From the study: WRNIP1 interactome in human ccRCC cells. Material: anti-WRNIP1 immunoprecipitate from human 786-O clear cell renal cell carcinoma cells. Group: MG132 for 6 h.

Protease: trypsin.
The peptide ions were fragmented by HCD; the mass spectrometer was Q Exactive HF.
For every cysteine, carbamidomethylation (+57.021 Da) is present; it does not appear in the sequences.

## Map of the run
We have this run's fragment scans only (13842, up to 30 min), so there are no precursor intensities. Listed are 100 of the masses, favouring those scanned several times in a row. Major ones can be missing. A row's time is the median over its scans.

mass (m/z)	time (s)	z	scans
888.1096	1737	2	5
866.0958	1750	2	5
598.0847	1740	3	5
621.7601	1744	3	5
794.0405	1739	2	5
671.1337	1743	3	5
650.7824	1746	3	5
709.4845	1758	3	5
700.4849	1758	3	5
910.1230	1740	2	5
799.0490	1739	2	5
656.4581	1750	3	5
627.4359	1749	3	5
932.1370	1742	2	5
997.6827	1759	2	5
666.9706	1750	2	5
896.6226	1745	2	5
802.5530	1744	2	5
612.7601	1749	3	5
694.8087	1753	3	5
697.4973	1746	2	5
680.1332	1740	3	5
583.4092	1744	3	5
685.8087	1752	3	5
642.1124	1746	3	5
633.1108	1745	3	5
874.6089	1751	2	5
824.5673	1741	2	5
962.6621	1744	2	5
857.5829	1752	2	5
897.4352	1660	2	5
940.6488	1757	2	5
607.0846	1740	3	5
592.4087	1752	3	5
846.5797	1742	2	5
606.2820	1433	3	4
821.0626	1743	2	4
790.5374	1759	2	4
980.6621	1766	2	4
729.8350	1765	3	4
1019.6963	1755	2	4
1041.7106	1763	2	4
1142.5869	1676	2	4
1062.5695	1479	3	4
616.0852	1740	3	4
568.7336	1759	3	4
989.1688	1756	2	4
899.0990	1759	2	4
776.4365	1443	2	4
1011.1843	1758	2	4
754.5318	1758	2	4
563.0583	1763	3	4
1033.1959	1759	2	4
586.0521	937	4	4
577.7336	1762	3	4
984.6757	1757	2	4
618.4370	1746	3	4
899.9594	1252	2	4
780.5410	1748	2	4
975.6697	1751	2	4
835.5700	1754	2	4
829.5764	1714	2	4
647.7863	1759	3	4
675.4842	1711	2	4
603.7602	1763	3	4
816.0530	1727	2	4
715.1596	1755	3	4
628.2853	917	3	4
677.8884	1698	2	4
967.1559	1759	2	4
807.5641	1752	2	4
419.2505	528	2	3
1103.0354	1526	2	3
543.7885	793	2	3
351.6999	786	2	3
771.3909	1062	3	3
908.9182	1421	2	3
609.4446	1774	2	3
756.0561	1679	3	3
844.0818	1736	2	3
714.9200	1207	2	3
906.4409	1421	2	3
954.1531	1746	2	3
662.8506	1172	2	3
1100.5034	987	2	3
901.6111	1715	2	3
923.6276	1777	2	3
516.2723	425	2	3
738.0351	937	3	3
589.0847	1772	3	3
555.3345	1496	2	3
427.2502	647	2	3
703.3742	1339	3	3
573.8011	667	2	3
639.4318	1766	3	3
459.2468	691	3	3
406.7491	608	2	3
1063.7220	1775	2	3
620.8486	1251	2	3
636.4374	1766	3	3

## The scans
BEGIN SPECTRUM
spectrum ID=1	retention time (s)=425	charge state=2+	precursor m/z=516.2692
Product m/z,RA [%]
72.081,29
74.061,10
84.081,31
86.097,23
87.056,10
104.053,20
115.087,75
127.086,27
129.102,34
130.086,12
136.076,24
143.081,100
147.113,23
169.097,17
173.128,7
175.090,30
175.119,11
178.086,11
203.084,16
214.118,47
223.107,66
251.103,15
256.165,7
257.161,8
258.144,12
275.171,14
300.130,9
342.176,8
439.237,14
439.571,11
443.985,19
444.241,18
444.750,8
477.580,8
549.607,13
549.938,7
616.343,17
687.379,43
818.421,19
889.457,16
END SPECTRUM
Peaks accounted for:
ion	m/z
y1	147.113
y2	275.171
y5	616.343
y6	687.379
y7	818.421
y8	889.457
b2	143.081
b3	214.118
y1-H2O	129.102
y1-NH3	130.086
y2-H2O	257.161
y2-NH3	258.144
a2	115.087
internal-AM-CO	175.090
internal-AM	203.084
internal-ANN	300.130
internal-NNL	342.176
Imm-K-NH3	84.081
Imm-L/I	86.097
Imm-N	87.056
Imm-M	104.053
Sequence: AAAMANNLQK
Match probability: 99%

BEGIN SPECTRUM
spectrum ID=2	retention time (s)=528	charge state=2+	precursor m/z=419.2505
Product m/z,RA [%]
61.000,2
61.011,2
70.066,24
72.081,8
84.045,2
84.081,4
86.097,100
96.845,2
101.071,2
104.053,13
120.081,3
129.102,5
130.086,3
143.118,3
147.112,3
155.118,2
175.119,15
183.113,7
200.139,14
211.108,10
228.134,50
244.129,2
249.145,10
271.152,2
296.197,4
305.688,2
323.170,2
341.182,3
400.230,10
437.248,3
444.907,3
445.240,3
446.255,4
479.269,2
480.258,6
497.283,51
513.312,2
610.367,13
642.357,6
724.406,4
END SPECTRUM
Peaks accounted for:
ion	m/z
y1	175.119
y3	400.230
y4	497.283
y4 2+	249.145
y5	610.367
y5 2+	305.688
y6	724.406
b2	228.134
y4-H2O	479.269
y4-NH3	480.258
b2-NH3	211.108
a2	200.139
internal-PPQ	323.170
Imm-P	70.066
Imm-Q-NH3	84.045
Imm-L/I	86.097
Imm-Q	101.071
Sequence: INIPPQR
Match probability: 99%

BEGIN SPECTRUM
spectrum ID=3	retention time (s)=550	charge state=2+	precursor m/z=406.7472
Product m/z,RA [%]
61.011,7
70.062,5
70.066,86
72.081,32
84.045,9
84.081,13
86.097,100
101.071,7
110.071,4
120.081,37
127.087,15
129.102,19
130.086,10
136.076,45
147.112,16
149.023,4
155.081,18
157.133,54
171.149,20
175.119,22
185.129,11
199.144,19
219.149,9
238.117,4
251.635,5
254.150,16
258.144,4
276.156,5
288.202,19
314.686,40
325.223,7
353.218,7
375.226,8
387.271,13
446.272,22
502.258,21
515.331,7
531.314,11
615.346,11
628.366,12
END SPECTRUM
Peaks accounted for:
ion	m/z
y1	147.112
y2	276.156
y3	375.226
y5	531.314
y6	628.366
y6 2+	314.686
b2	185.129
y1-H2O	129.102
y1-NH3	130.086
y2-H2O	258.144
a2	157.133
internal-PG-CO	127.087
internal-PG	155.081
internal-VV-CO	171.149
internal-VV	199.144
internal-PGV	254.150
internal-PGVV	353.218
Imm-P	70.066
Imm-V	72.081
Imm-E-H2O	84.045
Imm-K-NH3	84.081
Imm-L/I	86.097
Sequence: AIPGVVEK
Match probability: 99%

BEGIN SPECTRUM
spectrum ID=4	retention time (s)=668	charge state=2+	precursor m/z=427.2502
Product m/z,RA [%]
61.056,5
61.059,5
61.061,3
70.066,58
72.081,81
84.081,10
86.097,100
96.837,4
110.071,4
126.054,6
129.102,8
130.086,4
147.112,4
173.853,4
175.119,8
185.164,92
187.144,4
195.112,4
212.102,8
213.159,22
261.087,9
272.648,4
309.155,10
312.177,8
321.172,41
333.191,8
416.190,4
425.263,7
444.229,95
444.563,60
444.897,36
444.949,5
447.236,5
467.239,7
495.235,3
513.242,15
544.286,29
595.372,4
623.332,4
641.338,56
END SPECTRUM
Peaks accounted for:
ion	m/z
y1	147.112
y2	333.191
y3	447.236
y4	544.286
y4 2+	272.648
y5	641.338
y5 2+	321.172
b2	213.159
y1-H2O	129.102
y1-NH3	130.086
a2	185.164
internal-PP	195.112
internal-PN	212.102
internal-PPN	309.155
internal-PPNW	495.235
Imm-P	70.066
Imm-V	72.081
Imm-K-NH3	84.081
Imm-L/I	86.097
Sequence: VLPPNWK
Match probability: 95%

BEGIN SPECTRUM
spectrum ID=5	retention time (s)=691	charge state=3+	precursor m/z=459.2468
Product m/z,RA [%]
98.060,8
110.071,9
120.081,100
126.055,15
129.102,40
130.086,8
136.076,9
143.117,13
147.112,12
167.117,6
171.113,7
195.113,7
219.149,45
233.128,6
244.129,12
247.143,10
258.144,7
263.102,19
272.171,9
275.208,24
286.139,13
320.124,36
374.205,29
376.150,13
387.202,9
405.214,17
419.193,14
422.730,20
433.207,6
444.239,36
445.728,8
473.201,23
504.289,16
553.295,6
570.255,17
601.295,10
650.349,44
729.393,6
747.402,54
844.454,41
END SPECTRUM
Peaks accounted for:
ion	m/z
y1	147.112
y2	275.208
y4	553.295
y5	650.349
y6	747.402
y6 2+	374.205
y7	844.454
y7 2+	422.730
b2	247.143
b4	419.193
y1-H2O	129.102
y1-NH3	130.086
y6-H2O	729.393
a2	219.149
internal-GI-CO	143.117
internal-PP-CO	167.117
internal-GI	171.113
internal-PP	195.113
internal-DK	244.129
internal-FD	263.102
internal-DGI	286.139
internal-FDG	320.124
internal-PYD	376.150
internal-FDGI	433.207
internal-PPYD	473.201
internal-PPPYD	570.255
internal-PPYDK	601.295
Imm-F	120.081
Imm-Y	136.076
Sequence: VFDGIPPPYDKK
Match probability: 99%

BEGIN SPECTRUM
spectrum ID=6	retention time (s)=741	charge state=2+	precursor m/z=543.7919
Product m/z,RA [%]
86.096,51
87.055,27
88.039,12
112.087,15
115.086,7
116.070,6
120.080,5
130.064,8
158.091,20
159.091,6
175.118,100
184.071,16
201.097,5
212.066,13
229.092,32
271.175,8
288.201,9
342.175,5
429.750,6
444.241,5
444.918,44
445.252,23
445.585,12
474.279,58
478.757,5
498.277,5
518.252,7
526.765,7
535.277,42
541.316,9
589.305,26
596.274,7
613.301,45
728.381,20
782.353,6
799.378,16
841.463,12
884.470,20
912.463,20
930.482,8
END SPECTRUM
Peaks accounted for:
ion	m/z
y1	175.118
y2	288.201
y3	474.279
y4	589.305
y6 2+	429.750
b2	229.092
b3	342.175
b4	498.277
b5	613.301
b6	799.378
b7	912.463
y1-NH3	158.091
y2-NH3	271.175
y5-NH3	728.381
y6-NH3	841.463
b2-NH3	212.066
b5-NH3	596.274
b6-NH3	782.353
a1	87.055
a2	201.097
a7	884.470
precursor-NH3 2+	535.277
Imm-L/I	86.096
Imm-D	88.039
Imm-R-NH3	112.087
Imm-W	159.091
Sequence: NNLRDWLR
Match probability: 99%

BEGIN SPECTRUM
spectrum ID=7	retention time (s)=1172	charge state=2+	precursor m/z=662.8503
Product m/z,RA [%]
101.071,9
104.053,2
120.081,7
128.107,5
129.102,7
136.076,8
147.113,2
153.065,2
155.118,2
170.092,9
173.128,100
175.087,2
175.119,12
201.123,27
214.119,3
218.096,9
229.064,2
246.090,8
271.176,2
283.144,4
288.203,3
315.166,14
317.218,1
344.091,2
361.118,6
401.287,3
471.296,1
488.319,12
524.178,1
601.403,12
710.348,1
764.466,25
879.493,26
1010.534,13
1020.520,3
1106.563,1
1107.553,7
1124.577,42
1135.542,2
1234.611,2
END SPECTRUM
Peaks accounted for:
ion	m/z
y1	175.119
y2	288.203
y3	401.287
y4	488.319
y5	601.403
y6	764.466
y7	879.493
y8	1010.534
y9	1124.577
b2	201.123
b3	315.166
y2-NH3	271.176
y4-NH3	471.296
y9-H2O	1106.563
y9-NH3	1107.553
a2	173.128
internal-VN	214.119
internal-NM-CO	218.096
internal-NM	246.090
internal-NMD	361.118
internal-NMDY	524.178
Imm-M	104.053
Imm-Y	136.076
Sequence: TVNMDYLSLLR
Match probability: 99%

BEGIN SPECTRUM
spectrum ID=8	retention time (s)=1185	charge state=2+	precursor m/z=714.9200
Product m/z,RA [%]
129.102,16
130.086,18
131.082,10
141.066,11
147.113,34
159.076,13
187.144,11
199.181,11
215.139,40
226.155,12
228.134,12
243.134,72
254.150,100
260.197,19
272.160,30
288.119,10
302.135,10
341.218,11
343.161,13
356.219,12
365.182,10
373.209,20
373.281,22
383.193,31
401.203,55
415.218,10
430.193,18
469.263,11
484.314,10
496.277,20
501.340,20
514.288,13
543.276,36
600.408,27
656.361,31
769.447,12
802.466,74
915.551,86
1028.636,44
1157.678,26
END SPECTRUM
Peaks accounted for:
ion	m/z
y1	147.113
y2	260.197
y3	373.281
y4	501.340
y5	600.408
y7	802.466
y8	915.551
y9	1028.636
y10	1157.678
b2	159.076
b3	272.160
b4	401.203
b5	514.288
y1-H2O	129.102
y1-NH3	130.086
y4-NH3	484.314
b2-H2O	141.066
b3-H2O	254.150
b4-H2O	383.193
b5-H2O	496.277
a2	131.082
a4	373.209
internal-TI-CO	187.144
internal-TI	215.139
internal-VQ	228.134
internal-IE	243.134
internal-SDV	302.135
internal-VQL	341.218
internal-DVQ	343.161
internal-IEI	356.219
internal-LSDV	415.218
internal-SDVQ	430.193
Sequence: GTIEILSDVQLIK
Match probability: 99%

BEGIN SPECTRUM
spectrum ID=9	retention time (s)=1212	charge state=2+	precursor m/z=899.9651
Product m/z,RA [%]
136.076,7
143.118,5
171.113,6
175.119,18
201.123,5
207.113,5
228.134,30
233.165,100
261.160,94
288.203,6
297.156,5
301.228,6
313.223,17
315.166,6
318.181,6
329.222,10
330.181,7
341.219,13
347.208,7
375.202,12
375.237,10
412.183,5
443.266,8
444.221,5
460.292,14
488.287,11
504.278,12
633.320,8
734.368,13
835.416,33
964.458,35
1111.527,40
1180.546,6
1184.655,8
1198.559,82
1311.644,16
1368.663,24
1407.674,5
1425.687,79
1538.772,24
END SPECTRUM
Peaks accounted for:
ion	m/z
y1	175.119
y2	288.203
y3	375.237
y4	504.278
y5	633.320
y6	734.368
y7	835.416
y8	964.458
y9	1111.527
y10	1198.559
y11	1311.644
y12	1368.663
y13	1425.687
y14	1538.772
b2	261.160
b5	488.287
y10-H2O	1180.546
y13-H2O	1407.674
a2	233.165
a5	460.292
internal-IG-CO	143.118
internal-IG	171.113
internal-LS	201.123
internal-IGG	228.134
internal-GGLS	315.166
internal-FIG	318.181
internal-IGGL	341.219
internal-FIGG	375.202
Sequence: LFIGGLSFETTEESLR
Match probability: 99%

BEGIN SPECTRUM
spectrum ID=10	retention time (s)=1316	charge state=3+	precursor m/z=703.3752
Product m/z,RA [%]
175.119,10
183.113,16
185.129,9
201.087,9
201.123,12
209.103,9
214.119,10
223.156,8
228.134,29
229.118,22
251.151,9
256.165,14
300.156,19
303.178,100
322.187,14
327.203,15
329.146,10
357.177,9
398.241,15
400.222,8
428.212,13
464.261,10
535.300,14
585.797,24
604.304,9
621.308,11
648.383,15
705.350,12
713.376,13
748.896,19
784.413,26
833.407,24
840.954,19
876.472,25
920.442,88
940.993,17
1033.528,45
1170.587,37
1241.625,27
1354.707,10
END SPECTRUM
Peaks accounted for:
ion	m/z
y1	175.119
y2	303.178
y5	604.304
y6	705.350
y8	833.407
y9	920.442
y10	1033.528
y11	1170.587
y11 2+	585.797
y12	1241.625
y13	1354.707
y14 2+	713.376
y15 2+	748.896
y16 2+	784.413
y17 2+	840.954
y18 2+	876.472
y19 2+	940.993
b3	228.134
b4	357.177
b5	428.212
a5	400.222
internal-IS-H2O	183.113
internal-AL	185.129
internal-EA	201.087
internal-IS	201.123
internal-AH	209.103
internal-AAA	214.119
internal-HI-CO	223.156
internal-VE	229.118
internal-HI	251.151
internal-ALA	256.165
internal-AVE	300.156
internal-LAH	322.187
internal-ALAA	327.203
Sequence: GAVEALAAALAHISGATSVDQR
Match probability: 99%

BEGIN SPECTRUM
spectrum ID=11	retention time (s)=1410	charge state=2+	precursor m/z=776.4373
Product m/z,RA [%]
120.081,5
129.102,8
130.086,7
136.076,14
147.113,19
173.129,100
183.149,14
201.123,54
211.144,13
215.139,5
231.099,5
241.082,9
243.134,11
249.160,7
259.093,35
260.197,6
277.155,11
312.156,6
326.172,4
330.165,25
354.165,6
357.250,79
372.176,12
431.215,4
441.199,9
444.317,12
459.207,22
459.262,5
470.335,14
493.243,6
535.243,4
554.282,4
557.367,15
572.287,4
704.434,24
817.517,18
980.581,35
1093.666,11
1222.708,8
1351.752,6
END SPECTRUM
Peaks accounted for:
ion	m/z
y1	147.113
y2	260.197
y3	357.250
y4	470.335
y5	557.367
y6	704.434
y7	817.517
y8	980.581
y9	1093.666
y10	1222.708
y11	1351.752
b2	201.123
b3	330.165
b4	459.207
y1-H2O	129.102
y1-NH3	130.086
b3-H2O	312.156
b4-H2O	441.199
b5-H2O	554.282
a2	173.129
a4	431.215
internal-LP-CO	183.149
internal-LP	211.144
internal-LE-CO	215.139
internal-EE-CO	231.099
internal-EE-H2O	241.082
internal-LE	243.134
internal-IY-CO	249.160
internal-EE	259.093
internal-IY	277.155
internal-LEE-H2O	354.165
internal-LEE	372.176
internal-EEIY	535.243
Imm-F	120.081
Imm-Y	136.076
Sequence: SLEEIYLFSLPIK
Match probability: 99%

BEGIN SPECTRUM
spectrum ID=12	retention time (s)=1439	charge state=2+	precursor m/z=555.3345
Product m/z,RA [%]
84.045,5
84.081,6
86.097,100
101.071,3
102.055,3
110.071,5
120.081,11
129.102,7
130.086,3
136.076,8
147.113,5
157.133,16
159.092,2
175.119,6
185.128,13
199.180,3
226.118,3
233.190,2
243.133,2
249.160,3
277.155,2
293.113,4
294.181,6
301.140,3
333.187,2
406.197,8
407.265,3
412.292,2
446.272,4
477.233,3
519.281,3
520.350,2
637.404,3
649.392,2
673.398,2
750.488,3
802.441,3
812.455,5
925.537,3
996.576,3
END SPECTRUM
Peaks accounted for:
ion	m/z
y1	147.113
y2	294.181
y3	407.265
y4	520.350
y5	649.392
y6	812.455
y7	925.537
y8	996.576
b2	185.128
y1-H2O	129.102
y1-NH3	130.086
y2-NH3	277.155
a2	157.133
internal-EL	243.133
internal-YE	293.113
internal-IYE	406.197
internal-AIYE	477.233
internal-IYEL	519.281
Imm-E-H2O	84.045
Imm-K-NH3	84.081
Imm-L/I	86.097
Imm-E	102.055
Imm-F	120.081
Imm-Y	136.076
Sequence: IAIYELLFK
Match probability: 99%

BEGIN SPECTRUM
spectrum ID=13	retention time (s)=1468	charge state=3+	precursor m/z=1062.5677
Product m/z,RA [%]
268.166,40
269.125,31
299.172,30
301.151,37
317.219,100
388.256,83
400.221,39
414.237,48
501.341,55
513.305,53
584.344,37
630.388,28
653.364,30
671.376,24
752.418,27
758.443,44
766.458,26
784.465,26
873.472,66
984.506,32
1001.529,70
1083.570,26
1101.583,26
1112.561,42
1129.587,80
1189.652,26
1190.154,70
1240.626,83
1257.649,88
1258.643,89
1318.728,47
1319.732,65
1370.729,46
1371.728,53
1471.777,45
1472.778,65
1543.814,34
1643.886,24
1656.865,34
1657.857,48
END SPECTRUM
Peaks accounted for:
ion	m/z
y3	317.219
y4	388.256
y5	501.341
y6	630.388
y7	758.443
y8	873.472
y9	1001.529
y10	1129.587
y11	1257.649
y12	1370.729
y13	1471.777
y15	1656.865
b4	414.237
b5	513.305
b6	584.344
b7	671.376
b8	784.465
b11	1101.583
b16	1643.886
y9-NH3	984.506
y10-NH3	1112.561
y11-NH3	1240.626
b3-H2O	268.166
b7-H2O	653.364
b8-H2O	766.458
b11-H2O	1083.570
internal-AQV	299.172
internal-TAQ	301.151
internal-TAQV	400.221
y11 M+1	1258.643
y12 M+1	1371.728
y13 M+1	1472.778
y15 M+1	1657.857
Sequence: LTAQVASLTSELTTLNATIQQQDQELAGLK
Match probability: 99%

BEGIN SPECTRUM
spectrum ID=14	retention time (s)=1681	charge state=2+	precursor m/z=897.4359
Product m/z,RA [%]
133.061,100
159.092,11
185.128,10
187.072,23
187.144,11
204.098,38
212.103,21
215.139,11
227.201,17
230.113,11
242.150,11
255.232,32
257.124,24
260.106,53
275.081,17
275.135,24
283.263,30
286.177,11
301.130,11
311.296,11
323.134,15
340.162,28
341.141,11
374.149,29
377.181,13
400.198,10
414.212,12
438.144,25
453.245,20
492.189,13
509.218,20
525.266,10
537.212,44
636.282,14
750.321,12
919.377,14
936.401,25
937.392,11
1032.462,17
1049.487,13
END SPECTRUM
Peaks accounted for:
ion	m/z
y1	133.061
y2	204.098
y3	275.135
b2	260.106
b3	374.149
b4	537.212
b5	636.282
b6	750.321
b7	936.401
b8	1049.487
y2-NH3	187.072
y3-H2O	257.124
b7-NH3	919.377
b8-NH3	1032.462
a4	509.218
internal-IA	185.128
internal-TI-CO	187.144
internal-QT-H2O	212.103
internal-TI	215.139
internal-QT	230.113
internal-IQ	242.150
internal-CN	275.081
internal-TIA	286.177
internal-NW	301.130
internal-NYV	377.181
internal-VNW	400.198
internal-NWI	414.212
internal-CNY	438.144
Imm-W	159.092
Sequence: VCNYVNWIQQTIAAN
Match probability: 99%

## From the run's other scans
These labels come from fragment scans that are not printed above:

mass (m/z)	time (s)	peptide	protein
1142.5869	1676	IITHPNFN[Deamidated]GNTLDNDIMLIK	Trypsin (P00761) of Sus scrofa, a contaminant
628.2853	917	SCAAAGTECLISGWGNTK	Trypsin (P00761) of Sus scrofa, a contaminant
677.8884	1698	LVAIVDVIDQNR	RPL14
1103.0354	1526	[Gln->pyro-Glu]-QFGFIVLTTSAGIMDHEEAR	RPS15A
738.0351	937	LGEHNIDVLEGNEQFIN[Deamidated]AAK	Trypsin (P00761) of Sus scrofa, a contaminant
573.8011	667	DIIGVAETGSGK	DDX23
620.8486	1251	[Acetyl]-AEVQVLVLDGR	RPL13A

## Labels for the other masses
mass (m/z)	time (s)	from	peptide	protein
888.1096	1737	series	probably a PEG-type polymer or detergent, in a series 44.026 Da apart in neutral mass	-
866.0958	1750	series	probably a PEG-type polymer or detergent, in a series 44.026 Da apart in neutral mass	-
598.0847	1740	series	probably a PEG-type polymer or detergent, in a series 44.026 Da apart in neutral mass	-
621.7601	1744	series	probably a PEG-type polymer or detergent, in a series 44.026 Da apart in neutral mass	-
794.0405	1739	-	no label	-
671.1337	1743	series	probably a PEG-type polymer or detergent, in a series 44.026 Da apart in neutral mass	-
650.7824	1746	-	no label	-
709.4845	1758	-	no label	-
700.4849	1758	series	probably a PEG-type polymer or detergent, in a series 44.026 Da apart in neutral mass	-
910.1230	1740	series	probably a PEG-type polymer or detergent, in a series 44.026 Da apart in neutral mass	-
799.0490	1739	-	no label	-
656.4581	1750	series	probably a PEG-type polymer or detergent, in a series 44.026 Da apart in neutral mass	-
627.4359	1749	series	probably a PEG-type polymer or detergent, in a series 44.026 Da apart in neutral mass	-
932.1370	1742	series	probably a PEG-type polymer or detergent, in a series 44.026 Da apart in neutral mass	-
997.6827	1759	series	probably a PEG-type polymer or detergent, in a series 44.026 Da apart in neutral mass	-
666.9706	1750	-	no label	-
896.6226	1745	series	probably a PEG-type polymer or detergent, in a series 44.026 Da apart in neutral mass	-
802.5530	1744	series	probably a PEG-type polymer or detergent, in a series 44.026 Da apart in neutral mass	-
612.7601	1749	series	probably a PEG-type polymer or detergent, in a series 44.026 Da apart in neutral mass	-
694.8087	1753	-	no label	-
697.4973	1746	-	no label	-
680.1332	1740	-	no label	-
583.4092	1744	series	probably a PEG-type polymer or detergent, in a series 44.026 Da apart in neutral mass	-
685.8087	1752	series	probably a PEG-type polymer or detergent, in a series 44.026 Da apart in neutral mass	-
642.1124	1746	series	probably a PEG-type polymer or detergent, in a series 44.026 Da apart in neutral mass	-
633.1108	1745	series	probably a PEG-type polymer or detergent, in a series 44.026 Da apart in neutral mass	-
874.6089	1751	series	probably a PEG-type polymer or detergent, in a series 44.026 Da apart in neutral mass	-
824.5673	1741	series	probably a PEG-type polymer or detergent, in a series 44.026 Da apart in neutral mass	-
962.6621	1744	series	probably a PEG-type polymer or detergent, in a series 44.026 Da apart in neutral mass	-
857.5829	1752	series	probably a PEG-type polymer or detergent, in a series 44.026 Da apart in neutral mass	-
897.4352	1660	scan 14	VCNYVNWIQQTIAAN	Trypsin (P00761) of Sus scrofa, a contaminant
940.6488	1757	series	probably a PEG-type polymer or detergent, in a series 44.026 Da apart in neutral mass	-
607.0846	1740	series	probably a PEG-type polymer or detergent, in a series 44.026 Da apart in neutral mass	-
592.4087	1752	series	probably a PEG-type polymer or detergent, in a series 44.026 Da apart in neutral mass	-
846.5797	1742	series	probably a PEG-type polymer or detergent, in a series 44.026 Da apart in neutral mass	-
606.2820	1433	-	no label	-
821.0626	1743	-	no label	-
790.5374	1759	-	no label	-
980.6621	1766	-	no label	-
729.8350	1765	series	probably a PEG-type polymer or detergent, in a series 44.026 Da apart in neutral mass	-
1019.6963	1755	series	probably a PEG-type polymer or detergent, in a series 44.026 Da apart in neutral mass	-
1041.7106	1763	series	probably a PEG-type polymer or detergent, in a series 44.026 Da apart in neutral mass	-
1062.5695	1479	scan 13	LTAQVASLTSELTTLNATIQQQDQELAGLK	NUMA1
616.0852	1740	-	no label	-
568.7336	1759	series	probably a PEG-type polymer or detergent, in a series 44.026 Da apart in neutral mass	-
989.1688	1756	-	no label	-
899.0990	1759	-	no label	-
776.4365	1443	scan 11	SLEEIYLFSLPIK	RPS2
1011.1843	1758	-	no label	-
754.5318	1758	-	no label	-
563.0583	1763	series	probably a PEG-type polymer or detergent, in a series 44.026 Da apart in neutral mass	-
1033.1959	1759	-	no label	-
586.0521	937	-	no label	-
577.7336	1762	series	probably a PEG-type polymer or detergent, in a series 44.026 Da apart in neutral mass	-
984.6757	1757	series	probably a PEG-type polymer or detergent, in a series 44.026 Da apart in neutral mass	-
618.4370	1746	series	probably a PEG-type polymer or detergent, in a series 44.026 Da apart in neutral mass	-
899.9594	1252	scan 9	LFIGGLSFETTEESLR	HNRNPA2B1
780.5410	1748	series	probably a PEG-type polymer or detergent, in a series 44.026 Da apart in neutral mass	-
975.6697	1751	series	probably a PEG-type polymer or detergent, in a series 44.026 Da apart in neutral mass	-
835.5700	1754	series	probably a PEG-type polymer or detergent, in a series 44.026 Da apart in neutral mass	-
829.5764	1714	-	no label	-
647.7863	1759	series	probably a PEG-type polymer or detergent, in a series 44.026 Da apart in neutral mass	-
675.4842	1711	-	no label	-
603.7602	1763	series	probably a PEG-type polymer or detergent, in a series 44.026 Da apart in neutral mass	-
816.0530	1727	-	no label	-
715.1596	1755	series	probably a PEG-type polymer or detergent, in a series 44.026 Da apart in neutral mass	-
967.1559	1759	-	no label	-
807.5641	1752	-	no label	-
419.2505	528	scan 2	INIPPQR	G3BP1
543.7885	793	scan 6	NNLRDWLR	RPL22 (or a close relative)
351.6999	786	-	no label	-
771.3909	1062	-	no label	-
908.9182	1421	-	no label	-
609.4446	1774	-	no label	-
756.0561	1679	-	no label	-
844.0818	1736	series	probably a PEG-type polymer or detergent, in a series 44.026 Da apart in neutral mass	-
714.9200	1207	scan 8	GTIEILSDVQLIK	RPLP0 (or a close relative)
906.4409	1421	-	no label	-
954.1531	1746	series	probably a PEG-type polymer or detergent, in a series 44.026 Da apart in neutral mass	-
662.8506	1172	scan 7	TVNMDYLSLLR	RFC1
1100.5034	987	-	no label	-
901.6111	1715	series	probably a PEG-type polymer or detergent, in a series 44.026 Da apart in neutral mass	-
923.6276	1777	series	probably a PEG-type polymer or detergent, in a series 44.026 Da apart in neutral mass	-
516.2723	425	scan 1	AAAMANNLQK	RBM39
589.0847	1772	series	probably a PEG-type polymer or detergent, in a series 44.026 Da apart in neutral mass	-
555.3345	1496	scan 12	IAIYELLFK	RPS10
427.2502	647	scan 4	VLPPNWK	RPS13 (or a close relative)
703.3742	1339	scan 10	GAVEALAAALAHISGATSVDQR	DDX21
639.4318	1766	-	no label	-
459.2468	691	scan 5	VFDGIPPPYDKK	RPL13A (or a close relative)
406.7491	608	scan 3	AIPGVVEK	MTREX
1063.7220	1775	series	probably a PEG-type polymer or detergent, in a series 44.026 Da apart in neutral mass	-
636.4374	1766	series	probably a PEG-type polymer or detergent, in a series 44.026 Da apart in neutral mass	-

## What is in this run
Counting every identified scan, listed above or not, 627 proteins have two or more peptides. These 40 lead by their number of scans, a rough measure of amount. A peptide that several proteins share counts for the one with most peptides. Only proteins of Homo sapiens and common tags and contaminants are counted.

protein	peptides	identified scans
Nuclear mitotic apparatus protein 1 (NUMA1, Q14980)	172	360
Trypsin (P00761, Sus scrofa), a common contaminant	33	260
ATP-dependent RNA helicase A (DHX9, Q08211)	59	112
Nucleophosmin (NPM1, P06748)	26	104
Large ribosomal subunit protein uL4 (RPL4, P36578)	39	91
Large ribosomal subunit protein uL3 (RPL3, P39023)	34	83
Splicing factor, proline- and glutamine-rich (SFPQ, P23246)	39	73
Poly [ADP-ribose] polymerase 1 (PARP1, P09874)	43	72
Nucleolar RNA helicase 2 (DDX21, Q9NR30)	47	68
ATP-dependent RNA helicase DHX30 (DHX30, Q7L2E3)	50	66
Small ribosomal subunit protein eS7 (RPS7, P62081)	20	62
Non-POU domain-containing octamer-binding protein (NONO, Q15233)	27	61
Ras GTPase-activating protein-binding protein 1 (G3BP1, Q13283)	26	61
Large ribosomal subunit protein eL8 (RPL7A, P62424)	23	61
Large ribosomal subunit protein uL10 (RPLP0, P05388)	27	60
KH domain-containing, RNA-binding, signal transduction-associated protein 1 (KHDRBS1, Q07666)	21	60
Large ribosomal subunit protein uL18 (RPL5, P46777)	25	58
2-oxoglutarate dehydrogenase complex component E1 (OGDH, Q02218)	38	57
Heterogeneous nuclear ribonucleoprotein M (HNRNPM, P52272)	35	56
Small ribosomal subunit protein eS4, X isoform (RPS4X, P62701)	27	56
Large ribosomal subunit protein uL30 (RPL7, P18124)	24	56
Interleukin enhancer-binding factor 3 (ILF3, Q12906)	35	54
Polyadenylate-binding protein 1 (PABPC1, P11940)	28	53
Albumin (ALB, P02769, Bos taurus), a common contaminant	29	52
Insulin-like growth factor 2 mRNA-binding protein 1 (IGF2BP1, Q9NZI8)	32	51
ATPase WRNIP1 (WRNIP1, Q96S55)	27	51
Large ribosomal subunit protein eL6 (RPL6, Q02878)	24	51
Probable ATP-dependent RNA helicase DDX5 (DDX5, P17844)	29	50
Heterogeneous nuclear ribonucleoprotein K (HNRNPK, P61978)	26	50
La-related protein 1 (LARP1, Q6PKG0)	36	49
ATP-dependent RNA helicase DHX15 (DHX15, O43143)	34	49
Small ribosomal subunit protein eS1 (RPS3A, P61247)	25	49
Polypyrimidine tract-binding protein 1 (PTBP1, P26599)	21	49
ATP-dependent RNA helicase DDX1 (DDX1, Q92499)	34	47
Nucleolin (NCL, P19338)	31	47
Small ribosomal subunit protein uS3 (RPS3, P23396)	29	47
RNA-binding protein FXR1 (FXR1, P51114)	30	46
SERPINE1 mRNA-binding protein 1 (SERBP1, Q8NC51)	26	46
RNA cytidine acetyltransferase (NAT10, Q9H0A0)	34	45
Large ribosomal subunit protein uL1 (RPL10A, P62906)	15	43